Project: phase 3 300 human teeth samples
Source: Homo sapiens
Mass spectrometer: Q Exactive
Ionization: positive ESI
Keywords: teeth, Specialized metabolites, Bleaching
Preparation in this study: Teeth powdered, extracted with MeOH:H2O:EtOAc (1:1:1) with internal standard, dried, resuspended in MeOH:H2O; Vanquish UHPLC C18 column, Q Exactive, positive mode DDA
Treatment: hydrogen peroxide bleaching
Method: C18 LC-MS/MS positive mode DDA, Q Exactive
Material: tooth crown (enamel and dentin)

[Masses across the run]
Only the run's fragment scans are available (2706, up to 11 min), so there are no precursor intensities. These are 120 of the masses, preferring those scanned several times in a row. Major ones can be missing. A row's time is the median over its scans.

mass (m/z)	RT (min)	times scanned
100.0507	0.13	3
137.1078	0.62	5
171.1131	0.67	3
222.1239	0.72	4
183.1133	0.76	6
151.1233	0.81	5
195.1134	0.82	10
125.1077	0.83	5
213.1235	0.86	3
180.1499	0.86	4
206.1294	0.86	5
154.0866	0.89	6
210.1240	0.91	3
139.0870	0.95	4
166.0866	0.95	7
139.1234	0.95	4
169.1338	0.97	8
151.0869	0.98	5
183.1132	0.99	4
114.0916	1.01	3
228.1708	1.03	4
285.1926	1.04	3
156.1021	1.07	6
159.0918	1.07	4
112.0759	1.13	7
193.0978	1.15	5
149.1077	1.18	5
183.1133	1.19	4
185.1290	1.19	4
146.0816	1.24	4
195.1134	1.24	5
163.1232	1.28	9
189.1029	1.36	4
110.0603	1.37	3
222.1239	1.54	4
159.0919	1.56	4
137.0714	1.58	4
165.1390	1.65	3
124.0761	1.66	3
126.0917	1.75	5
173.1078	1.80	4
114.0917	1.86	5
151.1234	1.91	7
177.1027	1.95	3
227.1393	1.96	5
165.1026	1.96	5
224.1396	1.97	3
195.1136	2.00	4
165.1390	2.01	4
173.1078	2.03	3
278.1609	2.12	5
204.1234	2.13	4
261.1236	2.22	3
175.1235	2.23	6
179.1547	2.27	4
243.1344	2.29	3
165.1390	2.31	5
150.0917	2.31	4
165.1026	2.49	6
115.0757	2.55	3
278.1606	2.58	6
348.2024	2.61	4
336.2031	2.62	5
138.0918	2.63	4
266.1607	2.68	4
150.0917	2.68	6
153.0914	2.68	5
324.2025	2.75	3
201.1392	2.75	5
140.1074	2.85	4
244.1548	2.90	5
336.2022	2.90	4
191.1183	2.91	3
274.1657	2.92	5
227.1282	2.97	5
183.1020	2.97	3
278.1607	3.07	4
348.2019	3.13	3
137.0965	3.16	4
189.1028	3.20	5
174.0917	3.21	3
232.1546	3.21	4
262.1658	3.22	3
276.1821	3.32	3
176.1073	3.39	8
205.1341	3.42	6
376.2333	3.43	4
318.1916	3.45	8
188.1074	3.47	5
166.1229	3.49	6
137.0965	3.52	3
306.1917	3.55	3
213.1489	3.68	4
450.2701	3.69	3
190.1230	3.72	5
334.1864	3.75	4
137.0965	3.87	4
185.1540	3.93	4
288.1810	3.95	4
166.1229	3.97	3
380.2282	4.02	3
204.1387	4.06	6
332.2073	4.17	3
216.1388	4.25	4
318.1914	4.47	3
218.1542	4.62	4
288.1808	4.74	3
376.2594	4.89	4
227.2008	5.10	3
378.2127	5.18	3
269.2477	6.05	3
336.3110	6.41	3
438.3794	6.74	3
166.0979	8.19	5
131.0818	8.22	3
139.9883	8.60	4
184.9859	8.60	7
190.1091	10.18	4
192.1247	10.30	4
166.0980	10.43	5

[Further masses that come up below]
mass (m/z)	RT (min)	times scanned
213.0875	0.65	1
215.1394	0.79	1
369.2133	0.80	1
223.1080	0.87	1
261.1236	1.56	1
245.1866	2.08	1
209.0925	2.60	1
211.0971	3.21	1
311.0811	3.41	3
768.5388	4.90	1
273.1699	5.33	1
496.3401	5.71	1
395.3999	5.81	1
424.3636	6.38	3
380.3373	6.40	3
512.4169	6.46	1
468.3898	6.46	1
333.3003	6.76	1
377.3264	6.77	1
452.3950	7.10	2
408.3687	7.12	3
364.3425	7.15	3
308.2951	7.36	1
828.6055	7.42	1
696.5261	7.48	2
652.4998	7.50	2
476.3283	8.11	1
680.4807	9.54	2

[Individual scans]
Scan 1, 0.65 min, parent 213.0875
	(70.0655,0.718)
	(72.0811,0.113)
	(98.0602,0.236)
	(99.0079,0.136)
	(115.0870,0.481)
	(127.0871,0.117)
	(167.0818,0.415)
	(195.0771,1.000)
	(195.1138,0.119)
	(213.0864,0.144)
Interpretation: Tentatively 4-oxo-4-[(2-oxopiperidin-3-yl)amino]but-2-enoic acid, O=C(O)C=CC(=O)NC1CCCNC1=O or a related isomer (C9H12N2O4, [M+H]+). Confidence 0.51. Likely class: Carboxylic acids and derivatives.
Peak assignments: 213.0864: C9H13N2O4+ precursor; 195.0771: C9H11N2O3+ loss of H2O; 167.0818: C8H11N2O2+ loss of CH2O2; 127.0871: C6H11N2O+ loss of C3H2O3; 115.0870: C5H11N2O+ loss of C4H2O3; 99.0079: C4H3O3+; 98.0602: C5H8NO+; 72.0811: C4H10N+; 70.0655: C4H8N+
Chance of each structure for C9H12N2O4 [M+H]+: 0.20 4-oxo-4-[(2-oxopiperidin-3-yl)amino]but-2-enoic acid, O=C(O)C=CC(=O)NC1CCCNC1=O; 0.80 something else

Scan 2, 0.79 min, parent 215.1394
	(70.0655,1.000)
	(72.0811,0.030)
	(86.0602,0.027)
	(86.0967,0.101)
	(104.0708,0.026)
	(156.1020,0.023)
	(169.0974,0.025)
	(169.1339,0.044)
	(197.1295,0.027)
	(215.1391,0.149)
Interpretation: C10H18N2O3, [M+H]+: H-Pro-Val-OH or an isomer (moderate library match). CC(C)C(NC(=O)C1CCCN1)C(=O)O. Compound class: Organic acids and derivatives > Carboxylic acids and derivatives.
Peak assignments: 215.1391: C10H19N2O3+ precursor; 169.1339: C9H17N2O+ loss of CH2O2; 86.0967: C5H12N+; 72.0811: C4H10N+; 70.0655: C4H8N+

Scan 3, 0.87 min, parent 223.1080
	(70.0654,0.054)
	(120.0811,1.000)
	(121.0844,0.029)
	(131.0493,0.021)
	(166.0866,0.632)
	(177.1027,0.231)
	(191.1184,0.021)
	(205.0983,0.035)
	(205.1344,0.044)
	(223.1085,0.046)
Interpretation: [M+H]+ of Glycyl-L-phenylalanine (C11H14N2O3); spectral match. NCC(=O)NC(Cc1ccccc1)C(=O)O. Class: Carboxylic acids and derivatives.
Peak assignments: 223.1085: C11H15N2O3+ precursor; 205.0983: C11H13N2O2+ loss of H2O; 177.1027: C10H13N2O+ loss of CH2O2; 166.0866: C9H12NO2+ from *NC(Cc1ccccc1)C(=O)O; 131.0493: C9H7O+ loss of C2H8N2O2; 120.0811: C8H10N+ phenylalanine immonium

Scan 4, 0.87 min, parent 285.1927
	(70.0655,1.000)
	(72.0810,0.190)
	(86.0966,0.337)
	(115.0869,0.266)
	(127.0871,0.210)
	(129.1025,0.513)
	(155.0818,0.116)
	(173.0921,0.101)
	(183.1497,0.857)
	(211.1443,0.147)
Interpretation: Likely Melanocyte-inhibiting factor, CC(C)CC(NC(=O)C1CCCN1)C(=O)NCC(N)=O or a close isomer (C13H24N4O3, [M+H]+). Confidence 0.70.
Peak assignments: 211.1443: C11H19N2O2+ loss of C2H6N2O; 183.1497: C10H19N2O+; 173.0921: C7H13N2O3+; 155.0818: C7H11N2O2+; 129.1025: C6H13N2O+; 127.0871: C6H11N2O+; 115.0869: C5H11N2O+; 86.0966: C5H12N+; 72.0810: C4H10N+; 70.0655: C4H8N+
Chance of each structure for C13H24N4O3 [M+H]+: 0.21 Melanocyte-inhibiting factor, CC(C)CC(NC(=O)C1CCCN1)C(=O)NCC(N)=O; 0.79 something else

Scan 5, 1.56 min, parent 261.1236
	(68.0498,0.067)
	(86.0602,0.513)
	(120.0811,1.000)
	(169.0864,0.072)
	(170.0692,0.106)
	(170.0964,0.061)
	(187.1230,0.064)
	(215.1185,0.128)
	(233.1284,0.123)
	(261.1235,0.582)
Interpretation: Tentative: cyclo(-L-Phe-D-6-Hyp) (C14H16N2O3, [M+H]+), O=C1C(Cc2ccccc2)NC(=O)C2(O)CCCN12, or a close isomer. The isomer cyclo(Phe-4-Hyp) (O=C1NC(Cc2ccccc2)C(=O)N2CC(O)CC12) fits about as well. (Carboxylic acids and derivatives).
Peak assignments: 261.1235: C14H17N2O3+ precursor; 215.1185: C13H15N2O+ loss of CH2O2; 187.1230: C12H15N2+ loss of C2H2O3; 170.0964: C12H12N+ loss of C2H5NO3; 120.0811: C8H10N+; 86.0602: C4H8NO+; 68.0498: C4H6N+

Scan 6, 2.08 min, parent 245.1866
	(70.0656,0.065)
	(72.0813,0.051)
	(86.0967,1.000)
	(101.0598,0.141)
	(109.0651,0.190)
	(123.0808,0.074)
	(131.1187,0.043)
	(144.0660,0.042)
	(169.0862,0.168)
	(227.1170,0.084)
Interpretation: Tentatively Leucylleucine, CC(C)CC(N)C(=O)NC(CC(C)C)C(=O)O or a related isomer (C12H24N2O3, [M+H]+). Confidence 0.65. Likely class: Carboxylic acids and derivatives.
Peak assignments: 144.0660: C6H10NO3+; 131.1187: C6H15N2O+; 123.0808: C8H11O+; 109.0651: C7H9O+; 101.0598: C5H9O2+; 86.0967: C5H12N+; 72.0813: C4H10N+; 70.0656: C4H8N+

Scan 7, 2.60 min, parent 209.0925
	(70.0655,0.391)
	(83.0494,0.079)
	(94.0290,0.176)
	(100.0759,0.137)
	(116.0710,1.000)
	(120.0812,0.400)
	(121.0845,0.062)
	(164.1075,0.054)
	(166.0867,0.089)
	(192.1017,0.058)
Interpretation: Tentatively 1-(1H-pyrrole-2-carbonyl)pyrrolidine-2-carboxylic acid, O=C(O)C1CCCN1C(=O)c1ccc[nH]1 or a related isomer (C10H12N2O3, [M+H]+). Confidence 0.51. Likely class: Carboxylic acids and derivatives.
Peak assignments: 166.0867: C9H12NO2+ loss of HNCO; 120.0812: C8H10N+ loss of C2H3NO3; 116.0710: C5H10NO2+ loss of C5H3NO; 100.0759: C5H10NO+; 94.0290: C5H4NO+; 83.0494: C5H7O+; 70.0655: C4H8N+
Chance of each structure for C10H12N2O3 [M+H]+: 0.35 1-(1H-pyrrole-2-carbonyl)pyrrolidine-2-carboxylic acid, O=C(O)C1CCCN1C(=O)c1ccc[nH]1; 0.65 something else

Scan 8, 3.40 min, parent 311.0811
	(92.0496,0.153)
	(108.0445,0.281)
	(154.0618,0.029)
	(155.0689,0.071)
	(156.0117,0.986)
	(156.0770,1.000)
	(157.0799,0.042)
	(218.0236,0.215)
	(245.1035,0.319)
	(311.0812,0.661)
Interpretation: C12H14N4O4S, seen as [M+H]+. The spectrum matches Sulfadimethoxine, COc1cc(NS(=O)(=O)c2ccc(N)cc2)nc(OC)n1 (MSI level 2). Alternative with the same formula: Sulfadoxine (COc1ncnc(NS(=O)(=O)c2ccc(N)cc2)c1OC). Compound class: Benzenoids > Benzene and substituted derivatives.
Peak assignments: 311.0812: C12H15N4O4S+ precursor; 245.1035: C12H13N4O2+ loss of H2O2S; 218.0236: C6H8N3O4S+ loss of C6H7N; 156.0770: C6H10N3O2+; 156.0117: C6H6NO2S+; 108.0445: C6H6NO+; 92.0496: C6H6N+

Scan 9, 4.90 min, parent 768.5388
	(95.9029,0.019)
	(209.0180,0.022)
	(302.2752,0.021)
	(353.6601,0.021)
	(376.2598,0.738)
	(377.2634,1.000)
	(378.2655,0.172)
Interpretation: [2M+NH4]+ of C21H33N3O3, probably CC(C)(C)C(=O)Nc1cc(NC(=O)C(C)(C)C)cc(NC(=O)C(C)(C)C)c1. This ion alone may not settle the call. Confidence 0.72.
Peak assignments: 376.2598: C21H34N3O3+

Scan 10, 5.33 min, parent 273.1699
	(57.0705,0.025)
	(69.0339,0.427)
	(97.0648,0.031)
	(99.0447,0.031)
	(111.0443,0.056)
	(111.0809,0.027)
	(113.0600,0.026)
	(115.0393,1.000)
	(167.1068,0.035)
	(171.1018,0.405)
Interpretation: Tentatively dibutyl oxolane-2,5-dicarboxylate, CCCCOC(=O)C1CCC(C(=O)OCCCC)O1 (C14H24O5, [M+H]+). Confidence 0.54.
Peak assignments: 171.1018: C9H15O3+; 115.0393: C5H7O3+; 111.0443: C6H7O2+; 69.0339: C4H5O+
Chance of each structure for C14H24O5 [M+H]+: 0.54 dibutyl oxolane-2,5-dicarboxylate, CCCCOC(=O)C1CCC(C(=O)OCCCC)O1; 0.06 bis(2-methylpropyl) oxolane-2,5-dicarboxylate, CC(C)COC(=O)C1CCC(C(=O)OCC(C)C)O1; 0.40 something else

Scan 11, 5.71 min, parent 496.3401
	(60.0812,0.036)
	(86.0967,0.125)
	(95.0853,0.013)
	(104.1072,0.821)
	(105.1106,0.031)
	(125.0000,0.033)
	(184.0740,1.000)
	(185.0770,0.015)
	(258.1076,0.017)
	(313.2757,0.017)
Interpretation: [M+H]+ of LPC 16:0, C24H50NO7P (rule-based lipid annotation). Branching and the place of the chain on the backbone are not determined.
Peak assignments: 184.0740: C5H15NO4P+; 104.1072: C5H14NO+; 86.0967: C5H12N+

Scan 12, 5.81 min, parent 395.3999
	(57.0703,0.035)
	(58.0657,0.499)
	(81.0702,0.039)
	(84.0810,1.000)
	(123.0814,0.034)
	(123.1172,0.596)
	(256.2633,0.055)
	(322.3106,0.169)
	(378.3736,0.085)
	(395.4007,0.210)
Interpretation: Likely N-(2,2,6,6-tetramethylpiperidin-4-yl)hexadecanamide, CCCCCCCCCCCCCCCC(=O)NC1CC(C)(C)NC(C)(C)C1 or a close isomer (C25H50N2O, [M+H]+). Confidence 0.70. Likely class: Fatty Acyls.
Peak assignments: 395.4007: C25H51N2O+ precursor; 378.3736: C25H48NO+ loss of NH3; 322.3106: C21H40NO+ loss of C4H11N; 256.2633: C16H34NO+; 123.1172: C9H15+; 84.0810: C5H10N+; 58.0657: C3H8N+

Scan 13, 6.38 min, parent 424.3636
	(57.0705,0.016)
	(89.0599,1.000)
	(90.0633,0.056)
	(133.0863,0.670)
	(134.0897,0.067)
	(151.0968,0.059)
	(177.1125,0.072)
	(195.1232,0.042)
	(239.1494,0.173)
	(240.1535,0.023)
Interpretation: Likely Laureth-5, CCCCCCCCCCCCOCCOCCOCCOCCOCCO or a close isomer (C22H46O6, [M+NH4]+). Confidence 0.78. Likely class: Organooxygen compounds.
Peak assignments: 239.1494: C10H23O6+; 195.1232: C8H19O5+; 151.0968: C6H15O4+
Chance of each structure for C22H46O6 [M+NH4]+: 0.49 Laureth-5, CCCCCCCCCCCCOCCOCCOCCOCCOCCO; 0.17 CCCCCCCCCCC(C)OCCOCCOCCOCCOCCO; 0.09 CCCCCCCCCC(CC)OCCOCCOCCOCCOCCO; 0.04 CCCCCCCC(CCCC)OCCOCCOCCOCCOCCO; 0.21 something else

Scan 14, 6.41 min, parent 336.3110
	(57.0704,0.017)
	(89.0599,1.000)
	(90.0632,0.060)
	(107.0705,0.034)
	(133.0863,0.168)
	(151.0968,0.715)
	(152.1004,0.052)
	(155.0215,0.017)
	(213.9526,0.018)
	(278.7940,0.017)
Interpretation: Likely Triethylene Glycol Monododecyl Ether, CCCCCCCCCCCCOCCOCCOCCO or a close isomer (C18H38O4, [M+NH4]+). Confidence 0.78. Likely class: Organooxygen compounds.
Peak assignments: 151.0968: C6H15O4+

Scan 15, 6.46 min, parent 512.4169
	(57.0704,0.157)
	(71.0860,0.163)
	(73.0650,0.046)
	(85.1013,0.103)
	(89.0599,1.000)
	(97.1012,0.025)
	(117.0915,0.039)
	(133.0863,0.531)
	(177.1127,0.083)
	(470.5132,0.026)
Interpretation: Tentatively Dodecylheptaglycol, CCCCCCCCCCCCOCCOCCOCCOCCOCCOCCOCCO or a related isomer (C26H54O8, [M+NH4]+). Confidence 0.52. Likely class: Organooxygen compounds.
Peak assignments: 177.1127: C8H17O4+; 133.0863: C6H13O3+; 89.0599: C4H9O2+; 85.1013: C6H13+; 73.0650: C4H9O+; 71.0860: C5H11+; 57.0704: C4H9+

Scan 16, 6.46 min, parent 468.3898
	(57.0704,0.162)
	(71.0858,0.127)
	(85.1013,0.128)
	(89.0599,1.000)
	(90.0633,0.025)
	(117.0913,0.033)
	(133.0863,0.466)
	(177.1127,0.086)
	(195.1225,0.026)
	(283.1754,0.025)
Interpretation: Tentatively Hexaethylene glycol monododecyl ether, CCCCCCCCCCCCOCCOCCOCCOCCOCCOCCO or a related isomer (C24H50O7, [M+NH4]+). Confidence 0.56. Likely class: Organooxygen compounds.
Peak assignments: 85.1013: C6H13+; 71.0858: C5H11+; 57.0704: C4H9+

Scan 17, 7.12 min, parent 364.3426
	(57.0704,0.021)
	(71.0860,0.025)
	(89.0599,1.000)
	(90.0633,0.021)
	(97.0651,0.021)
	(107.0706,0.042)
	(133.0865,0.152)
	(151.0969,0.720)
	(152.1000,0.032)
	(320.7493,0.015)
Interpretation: Tentatively 2-[2-(2-tetradecoxyethoxy)ethoxy]ethanol, CCCCCCCCCCCCCCOCCOCCOCCO or a related isomer (C20H42O4, [M+NH4]+). Confidence 0.59. Likely class: Organooxygen compounds.
Peak assignments: 151.0969: C6H15O4+; 107.0706: C4H11O3+

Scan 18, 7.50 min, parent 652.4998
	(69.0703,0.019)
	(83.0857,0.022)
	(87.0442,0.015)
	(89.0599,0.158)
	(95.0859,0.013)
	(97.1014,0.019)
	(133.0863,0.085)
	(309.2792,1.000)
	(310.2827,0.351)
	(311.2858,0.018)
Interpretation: Tentatively CCCCCCCCC=CCCCCCCCC(=O)OCCOCCOCCOCCOCCOCCOCCOCCO or a related isomer (C34H66O10, [M+NH4]+). Confidence 0.59. Likely class: Fatty Acyls.
Peak assignments: 309.2792: C20H37O2+

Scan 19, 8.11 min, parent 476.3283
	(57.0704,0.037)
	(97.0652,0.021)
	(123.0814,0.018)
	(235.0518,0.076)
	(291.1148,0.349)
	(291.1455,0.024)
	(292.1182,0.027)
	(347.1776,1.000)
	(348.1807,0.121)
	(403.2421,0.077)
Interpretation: Tentatively bis(2,4-ditert-butylphenyl) hydrogen phosphite, CC(C)(C)c1ccc(OP(O)Oc2ccc(C(C)(C)C)cc2C(C)(C)C)c(C(C)(C)C)c1 (C28H43O3P, [M+NH4]+). Confidence 0.57. Likely class: Benzene and substituted derivatives.
Peak assignments: 347.1776: C20H28O3P+; 291.1148: C16H20O3P+; 235.0518: C12H12O3P+
Chance of each structure for C28H43O3P [M+NH4]+: 0.57 bis(2,4-ditert-butylphenyl) hydrogen phosphite, CC(C)(C)c1ccc(OP(O)Oc2ccc(C(C)(C)C)cc2C(C)(C)C)c(C(C)(C)C)c1; 0.43 something else

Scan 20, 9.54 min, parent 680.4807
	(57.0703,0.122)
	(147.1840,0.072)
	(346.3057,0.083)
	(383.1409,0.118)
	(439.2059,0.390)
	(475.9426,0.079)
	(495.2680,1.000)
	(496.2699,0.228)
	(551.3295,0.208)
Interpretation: Tentatively Tris(2,4-di-tert-butylphenyl)phosphate, CC(C)(C)c1ccc(OP(=O)(Oc2ccc(C(C)(C)C)cc2C(C)(C)C)Oc2ccc(C(C)(C)C)cc2C(C)(C)C)c(C(C)(C)C)c1 or a related isomer (C42H63O4P, [M+NH4]+). Confidence 0.61.
Peak assignments: 551.3295: C34H48O4P+; 495.2680: C30H40O4P+; 439.2059: C26H32O4P+; 383.1409: C22H24O4P+; 57.0703: C4H9+
Chance of each structure for C42H63O4P [M+NH4]+: 0.47 Tris(2,4-di-tert-butylphenyl)phosphate, CC(C)(C)c1ccc(OP(=O)(Oc2ccc(C(C)(C)C)cc2C(C)(C)C)Oc2ccc(C(C)(C)C)cc2C(C)(C)C)c(C(C)(C)C)c1; 0.03 tris(3,5-ditert-butylphenyl) phosphate, CC(C)(C)c1cc(OP(=O)(Oc2cc(C(C)(C)C)cc(C(C)(C)C)c2)Oc2cc(C(C)(C)C)cc(C(C)(C)C)c2)cc(C(C)(C)C)c1; 0.50 something else

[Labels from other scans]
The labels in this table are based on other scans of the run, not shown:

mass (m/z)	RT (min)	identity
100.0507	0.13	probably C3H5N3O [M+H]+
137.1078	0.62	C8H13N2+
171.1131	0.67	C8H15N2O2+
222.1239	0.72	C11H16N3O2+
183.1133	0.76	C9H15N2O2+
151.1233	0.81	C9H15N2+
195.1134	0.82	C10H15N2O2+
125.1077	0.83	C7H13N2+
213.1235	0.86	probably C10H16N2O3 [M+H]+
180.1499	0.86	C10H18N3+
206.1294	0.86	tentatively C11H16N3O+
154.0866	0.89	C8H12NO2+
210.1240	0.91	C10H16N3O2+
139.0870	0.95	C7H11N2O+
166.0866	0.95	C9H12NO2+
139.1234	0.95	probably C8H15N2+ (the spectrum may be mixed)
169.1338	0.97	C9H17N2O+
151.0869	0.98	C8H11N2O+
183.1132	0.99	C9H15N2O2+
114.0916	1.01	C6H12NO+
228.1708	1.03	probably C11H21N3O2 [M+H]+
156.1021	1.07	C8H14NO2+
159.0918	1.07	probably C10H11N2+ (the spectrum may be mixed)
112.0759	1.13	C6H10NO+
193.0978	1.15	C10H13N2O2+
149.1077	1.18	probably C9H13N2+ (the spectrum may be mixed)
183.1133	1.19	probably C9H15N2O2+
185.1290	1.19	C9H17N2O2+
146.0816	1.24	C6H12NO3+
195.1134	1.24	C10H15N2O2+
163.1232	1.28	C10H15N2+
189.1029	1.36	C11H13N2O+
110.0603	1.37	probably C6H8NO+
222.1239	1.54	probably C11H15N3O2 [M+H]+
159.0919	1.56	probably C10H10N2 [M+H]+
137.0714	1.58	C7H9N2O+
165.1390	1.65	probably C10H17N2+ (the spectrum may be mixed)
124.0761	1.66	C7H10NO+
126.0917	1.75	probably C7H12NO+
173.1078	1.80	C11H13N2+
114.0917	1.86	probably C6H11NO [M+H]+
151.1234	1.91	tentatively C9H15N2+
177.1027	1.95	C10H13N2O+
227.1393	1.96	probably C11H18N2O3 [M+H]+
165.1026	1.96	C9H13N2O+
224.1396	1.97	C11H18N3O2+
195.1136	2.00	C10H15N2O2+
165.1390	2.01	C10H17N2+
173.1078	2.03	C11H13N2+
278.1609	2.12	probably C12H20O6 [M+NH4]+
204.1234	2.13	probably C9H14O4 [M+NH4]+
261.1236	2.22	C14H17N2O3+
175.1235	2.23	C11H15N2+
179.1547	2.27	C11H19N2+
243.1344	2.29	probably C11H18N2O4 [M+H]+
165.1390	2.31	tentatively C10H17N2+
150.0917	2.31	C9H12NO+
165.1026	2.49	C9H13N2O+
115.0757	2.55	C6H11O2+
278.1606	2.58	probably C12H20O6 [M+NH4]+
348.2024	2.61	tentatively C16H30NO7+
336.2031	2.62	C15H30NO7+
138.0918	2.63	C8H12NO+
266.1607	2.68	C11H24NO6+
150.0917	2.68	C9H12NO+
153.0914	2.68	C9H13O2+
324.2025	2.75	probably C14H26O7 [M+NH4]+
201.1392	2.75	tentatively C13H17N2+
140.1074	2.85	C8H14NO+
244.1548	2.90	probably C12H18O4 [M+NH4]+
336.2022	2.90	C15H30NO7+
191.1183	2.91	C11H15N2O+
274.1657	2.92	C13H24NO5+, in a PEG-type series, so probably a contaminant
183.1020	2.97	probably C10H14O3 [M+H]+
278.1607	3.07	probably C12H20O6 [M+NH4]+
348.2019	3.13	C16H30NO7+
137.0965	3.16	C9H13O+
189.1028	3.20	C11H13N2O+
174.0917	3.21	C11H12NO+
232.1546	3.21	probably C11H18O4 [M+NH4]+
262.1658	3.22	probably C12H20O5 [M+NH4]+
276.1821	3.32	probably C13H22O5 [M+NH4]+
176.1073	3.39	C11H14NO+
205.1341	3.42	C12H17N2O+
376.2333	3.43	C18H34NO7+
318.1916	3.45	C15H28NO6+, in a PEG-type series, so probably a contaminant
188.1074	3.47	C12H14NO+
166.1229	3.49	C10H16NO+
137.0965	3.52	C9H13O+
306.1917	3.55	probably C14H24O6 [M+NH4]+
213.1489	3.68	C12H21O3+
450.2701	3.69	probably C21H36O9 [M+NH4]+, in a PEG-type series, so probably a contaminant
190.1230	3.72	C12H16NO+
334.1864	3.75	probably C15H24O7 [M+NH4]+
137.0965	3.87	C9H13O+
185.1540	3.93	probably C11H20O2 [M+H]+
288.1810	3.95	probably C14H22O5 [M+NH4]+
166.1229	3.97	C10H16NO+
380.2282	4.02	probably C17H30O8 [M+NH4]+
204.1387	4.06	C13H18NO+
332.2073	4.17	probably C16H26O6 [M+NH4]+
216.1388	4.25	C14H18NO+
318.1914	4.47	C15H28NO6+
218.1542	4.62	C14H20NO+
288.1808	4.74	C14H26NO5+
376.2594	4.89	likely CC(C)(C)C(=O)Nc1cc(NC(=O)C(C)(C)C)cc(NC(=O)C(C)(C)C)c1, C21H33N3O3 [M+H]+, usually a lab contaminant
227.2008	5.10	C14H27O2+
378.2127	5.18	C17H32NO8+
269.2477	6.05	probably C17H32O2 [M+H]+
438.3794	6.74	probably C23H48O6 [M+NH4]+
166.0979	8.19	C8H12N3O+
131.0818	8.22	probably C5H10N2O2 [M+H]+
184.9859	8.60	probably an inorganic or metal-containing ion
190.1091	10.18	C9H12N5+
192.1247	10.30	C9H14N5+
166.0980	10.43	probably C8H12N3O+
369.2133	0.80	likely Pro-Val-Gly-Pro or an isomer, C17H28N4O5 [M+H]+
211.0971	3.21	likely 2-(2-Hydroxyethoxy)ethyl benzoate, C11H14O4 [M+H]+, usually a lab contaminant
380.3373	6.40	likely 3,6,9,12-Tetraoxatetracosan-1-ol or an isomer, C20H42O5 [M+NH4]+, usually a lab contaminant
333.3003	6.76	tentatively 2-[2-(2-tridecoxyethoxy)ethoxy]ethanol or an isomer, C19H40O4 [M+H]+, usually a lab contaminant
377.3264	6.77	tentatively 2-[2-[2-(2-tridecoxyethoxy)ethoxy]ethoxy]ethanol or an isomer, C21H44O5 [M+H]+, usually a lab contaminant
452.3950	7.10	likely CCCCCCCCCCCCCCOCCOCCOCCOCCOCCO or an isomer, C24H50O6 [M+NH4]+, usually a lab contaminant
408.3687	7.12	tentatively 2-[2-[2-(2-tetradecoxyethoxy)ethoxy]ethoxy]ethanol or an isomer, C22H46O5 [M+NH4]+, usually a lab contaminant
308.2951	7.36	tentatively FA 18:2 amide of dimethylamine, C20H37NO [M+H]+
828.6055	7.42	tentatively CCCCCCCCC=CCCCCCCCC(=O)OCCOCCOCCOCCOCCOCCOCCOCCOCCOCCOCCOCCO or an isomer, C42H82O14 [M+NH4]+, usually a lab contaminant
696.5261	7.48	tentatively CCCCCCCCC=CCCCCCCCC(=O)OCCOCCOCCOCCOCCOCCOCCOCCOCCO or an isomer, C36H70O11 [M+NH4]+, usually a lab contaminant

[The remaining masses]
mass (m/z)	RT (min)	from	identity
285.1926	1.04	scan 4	likely Melanocyte-inhibiting factor or an isomer, C13H24N4O3 [M+H]+
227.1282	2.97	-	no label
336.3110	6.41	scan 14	likely Triethylene Glycol Monododecyl Ether or an isomer, C18H38O4 [M+NH4]+, usually a lab contaminant
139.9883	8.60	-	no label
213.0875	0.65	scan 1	tentatively 4-oxo-4-[(2-oxopiperidin-3-yl)amino]but-2-enoic acid or an isomer, C9H12N2O4 [M+H]+
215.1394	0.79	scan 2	tentatively H-Pro-Val-OH or an isomer, C10H18N2O3 [M+H]+
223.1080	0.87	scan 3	putatively Glycyl-L-phenylalanine, C11H14N2O3 [M+H]+
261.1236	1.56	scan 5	tentatively cyclo(-L-Phe-D-6-Hyp) or an isomer, C14H16N2O3 [M+H]+
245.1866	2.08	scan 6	tentatively Leucylleucine or an isomer, C12H24N2O3 [M+H]+
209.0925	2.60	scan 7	tentatively 1-(1H-pyrrole-2-carbonyl)pyrrolidine-2-carboxylic acid or an isomer, C10H12N2O3 [M+H]+
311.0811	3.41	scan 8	putatively Sulfadimethoxine or an isomer, C12H14N4O4S [M+H]+, often an added standard
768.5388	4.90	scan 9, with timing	probably [2M+NH4]+ of the molecule that gives 376.2594 (C21H33N3O3), usually a lab contaminant
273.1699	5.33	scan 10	tentatively dibutyl oxolane-2,5-dicarboxylate, C14H24O5 [M+H]+
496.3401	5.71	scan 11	LPC 16:0, C24H50NO7P [M+H]+
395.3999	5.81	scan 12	likely N-(2,2,6,6-tetramethylpiperidin-4-yl)hexadecanamide or an isomer, C25H50N2O [M+H]+, usually a lab contaminant
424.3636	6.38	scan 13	likely Laureth-5 or an isomer, C22H46O6 [M+NH4]+, usually a lab contaminant
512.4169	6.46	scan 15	tentatively Dodecylheptaglycol or an isomer, C26H54O8 [M+NH4]+, usually a lab contaminant
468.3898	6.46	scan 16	tentatively Hexaethylene glycol monododecyl ether or an isomer, C24H50O7 [M+NH4]+, usually a lab contaminant
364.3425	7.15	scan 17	tentatively 2-[2-(2-tetradecoxyethoxy)ethoxy]ethanol or an isomer, C20H42O4 [M+NH4]+, usually a lab contaminant
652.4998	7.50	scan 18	tentatively CCCCCCCCC=CCCCCCCCC(=O)OCCOCCOCCOCCOCCOCCOCCOCCO or an isomer, C34H66O10 [M+NH4]+, usually a lab contaminant
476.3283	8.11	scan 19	tentatively bis(2,4-ditert-butylphenyl) hydrogen phosphite, C28H43O3P [M+NH4]+, usually a lab contaminant
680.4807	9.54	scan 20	tentatively Tris(2,4-di-tert-butylphenyl)phosphate or an isomer, C42H63O4P [M+NH4]+, usually a lab contaminant

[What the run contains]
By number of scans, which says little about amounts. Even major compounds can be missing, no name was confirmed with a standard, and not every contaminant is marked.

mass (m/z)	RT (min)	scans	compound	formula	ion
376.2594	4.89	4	likely CC(C)(C)C(=O)Nc1cc(NC(=O)C(C)(C)C)cc(NC(=O)C(C)(C)C)c1, usually a lab contaminant	C21H33N3O3	[M+H]+
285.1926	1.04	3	likely Melanocyte-inhibiting factor or an isomer	C13H24N4O3	[M+H]+
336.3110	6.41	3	likely Triethylene Glycol Monododecyl Ether or an isomer, usually a lab contaminant	C18H38O4	[M+NH4]+
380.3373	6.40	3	likely 3,6,9,12-Tetraoxatetracosan-1-ol or an isomer, usually a lab contaminant	C20H42O5	[M+NH4]+
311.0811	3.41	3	putatively Sulfadimethoxine or an isomer, often an added standard	C12H14N4O4S	[M+H]+
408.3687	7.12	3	tentatively 2-[2-[2-(2-tetradecoxyethoxy)ethoxy]ethoxy]ethanol or an isomer, usually a lab contaminant	C22H46O5	[M+NH4]+
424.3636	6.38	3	likely Laureth-5 or an isomer, usually a lab contaminant	C22H46O6	[M+NH4]+
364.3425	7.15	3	tentatively 2-[2-(2-tetradecoxyethoxy)ethoxy]ethanol or an isomer, usually a lab contaminant	C20H42O4	[M+NH4]+
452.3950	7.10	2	likely CCCCCCCCCCCCCCOCCOCCOCCOCCOCCO or an isomer, usually a lab contaminant	C24H50O6	[M+NH4]+
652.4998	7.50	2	tentatively CCCCCCCCC=CCCCCCCCC(=O)OCCOCCOCCOCCOCCOCCOCCOCCO or an isomer, usually a lab contaminant	C34H66O10	[M+NH4]+
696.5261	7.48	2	tentatively CCCCCCCCC=CCCCCCCCC(=O)OCCOCCOCCOCCOCCOCCOCCOCCOCCO or an isomer, usually a lab contaminant	C36H70O11	[M+NH4]+
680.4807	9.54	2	tentatively Tris(2,4-di-tert-butylphenyl)phosphate or an isomer, usually a lab contaminant	C42H63O4P	[M+NH4]+
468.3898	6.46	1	tentatively Hexaethylene glycol monododecyl ether or an isomer, usually a lab contaminant	C24H50O7	[M+NH4]+
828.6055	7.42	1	tentatively CCCCCCCCC=CCCCCCCCC(=O)OCCOCCOCCOCCOCCOCCOCCOCCOCCOCCOCCOCCO or an isomer, usually a lab contaminant	C42H82O14	[M+NH4]+
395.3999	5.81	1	likely N-(2,2,6,6-tetramethylpiperidin-4-yl)hexadecanamide or an isomer, usually a lab contaminant	C25H50N2O	[M+H]+
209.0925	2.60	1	tentatively 1-(1H-pyrrole-2-carbonyl)pyrrolidine-2-carboxylic acid or an isomer	C10H12N2O3	[M+H]+
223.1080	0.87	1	putatively Glycyl-L-phenylalanine	C11H14N2O3	[M+H]+
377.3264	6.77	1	tentatively 2-[2-[2-(2-tridecoxyethoxy)ethoxy]ethoxy]ethanol or an isomer, usually a lab contaminant	C21H44O5	[M+H]+
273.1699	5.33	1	tentatively dibutyl oxolane-2,5-dicarboxylate	C14H24O5	[M+H]+
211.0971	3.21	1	likely 2-(2-Hydroxyethoxy)ethyl benzoate, usually a lab contaminant	C11H14O4	[M+H]+
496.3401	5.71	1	LPC 16:0	C24H50NO7P	[M+H]+
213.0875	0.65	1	tentatively 4-oxo-4-[(2-oxopiperidin-3-yl)amino]but-2-enoic acid or an isomer	C9H12N2O4	[M+H]+
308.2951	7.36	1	tentatively FA 18:2 amide of dimethylamine	C20H37NO	[M+H]+
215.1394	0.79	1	tentatively H-Pro-Val-OH or an isomer	C10H18N2O3	[M+H]+
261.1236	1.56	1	tentatively cyclo(-L-Phe-D-6-Hyp) or an isomer	C14H16N2O3	[M+H]+
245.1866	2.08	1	tentatively Leucylleucine or an isomer	C12H24N2O3	[M+H]+
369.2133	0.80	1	likely Pro-Val-Gly-Pro or an isomer	C17H28N4O5	[M+H]+
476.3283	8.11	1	tentatively bis(2,4-ditert-butylphenyl) hydrogen phosphite, usually a lab contaminant	C28H43O3P	[M+NH4]+
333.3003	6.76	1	tentatively 2-[2-(2-tridecoxyethoxy)ethoxy]ethanol or an isomer, usually a lab contaminant	C19H40O4	[M+H]+
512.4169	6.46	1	tentatively Dodecylheptaglycol or an isomer, usually a lab contaminant	C26H54O8	[M+NH4]+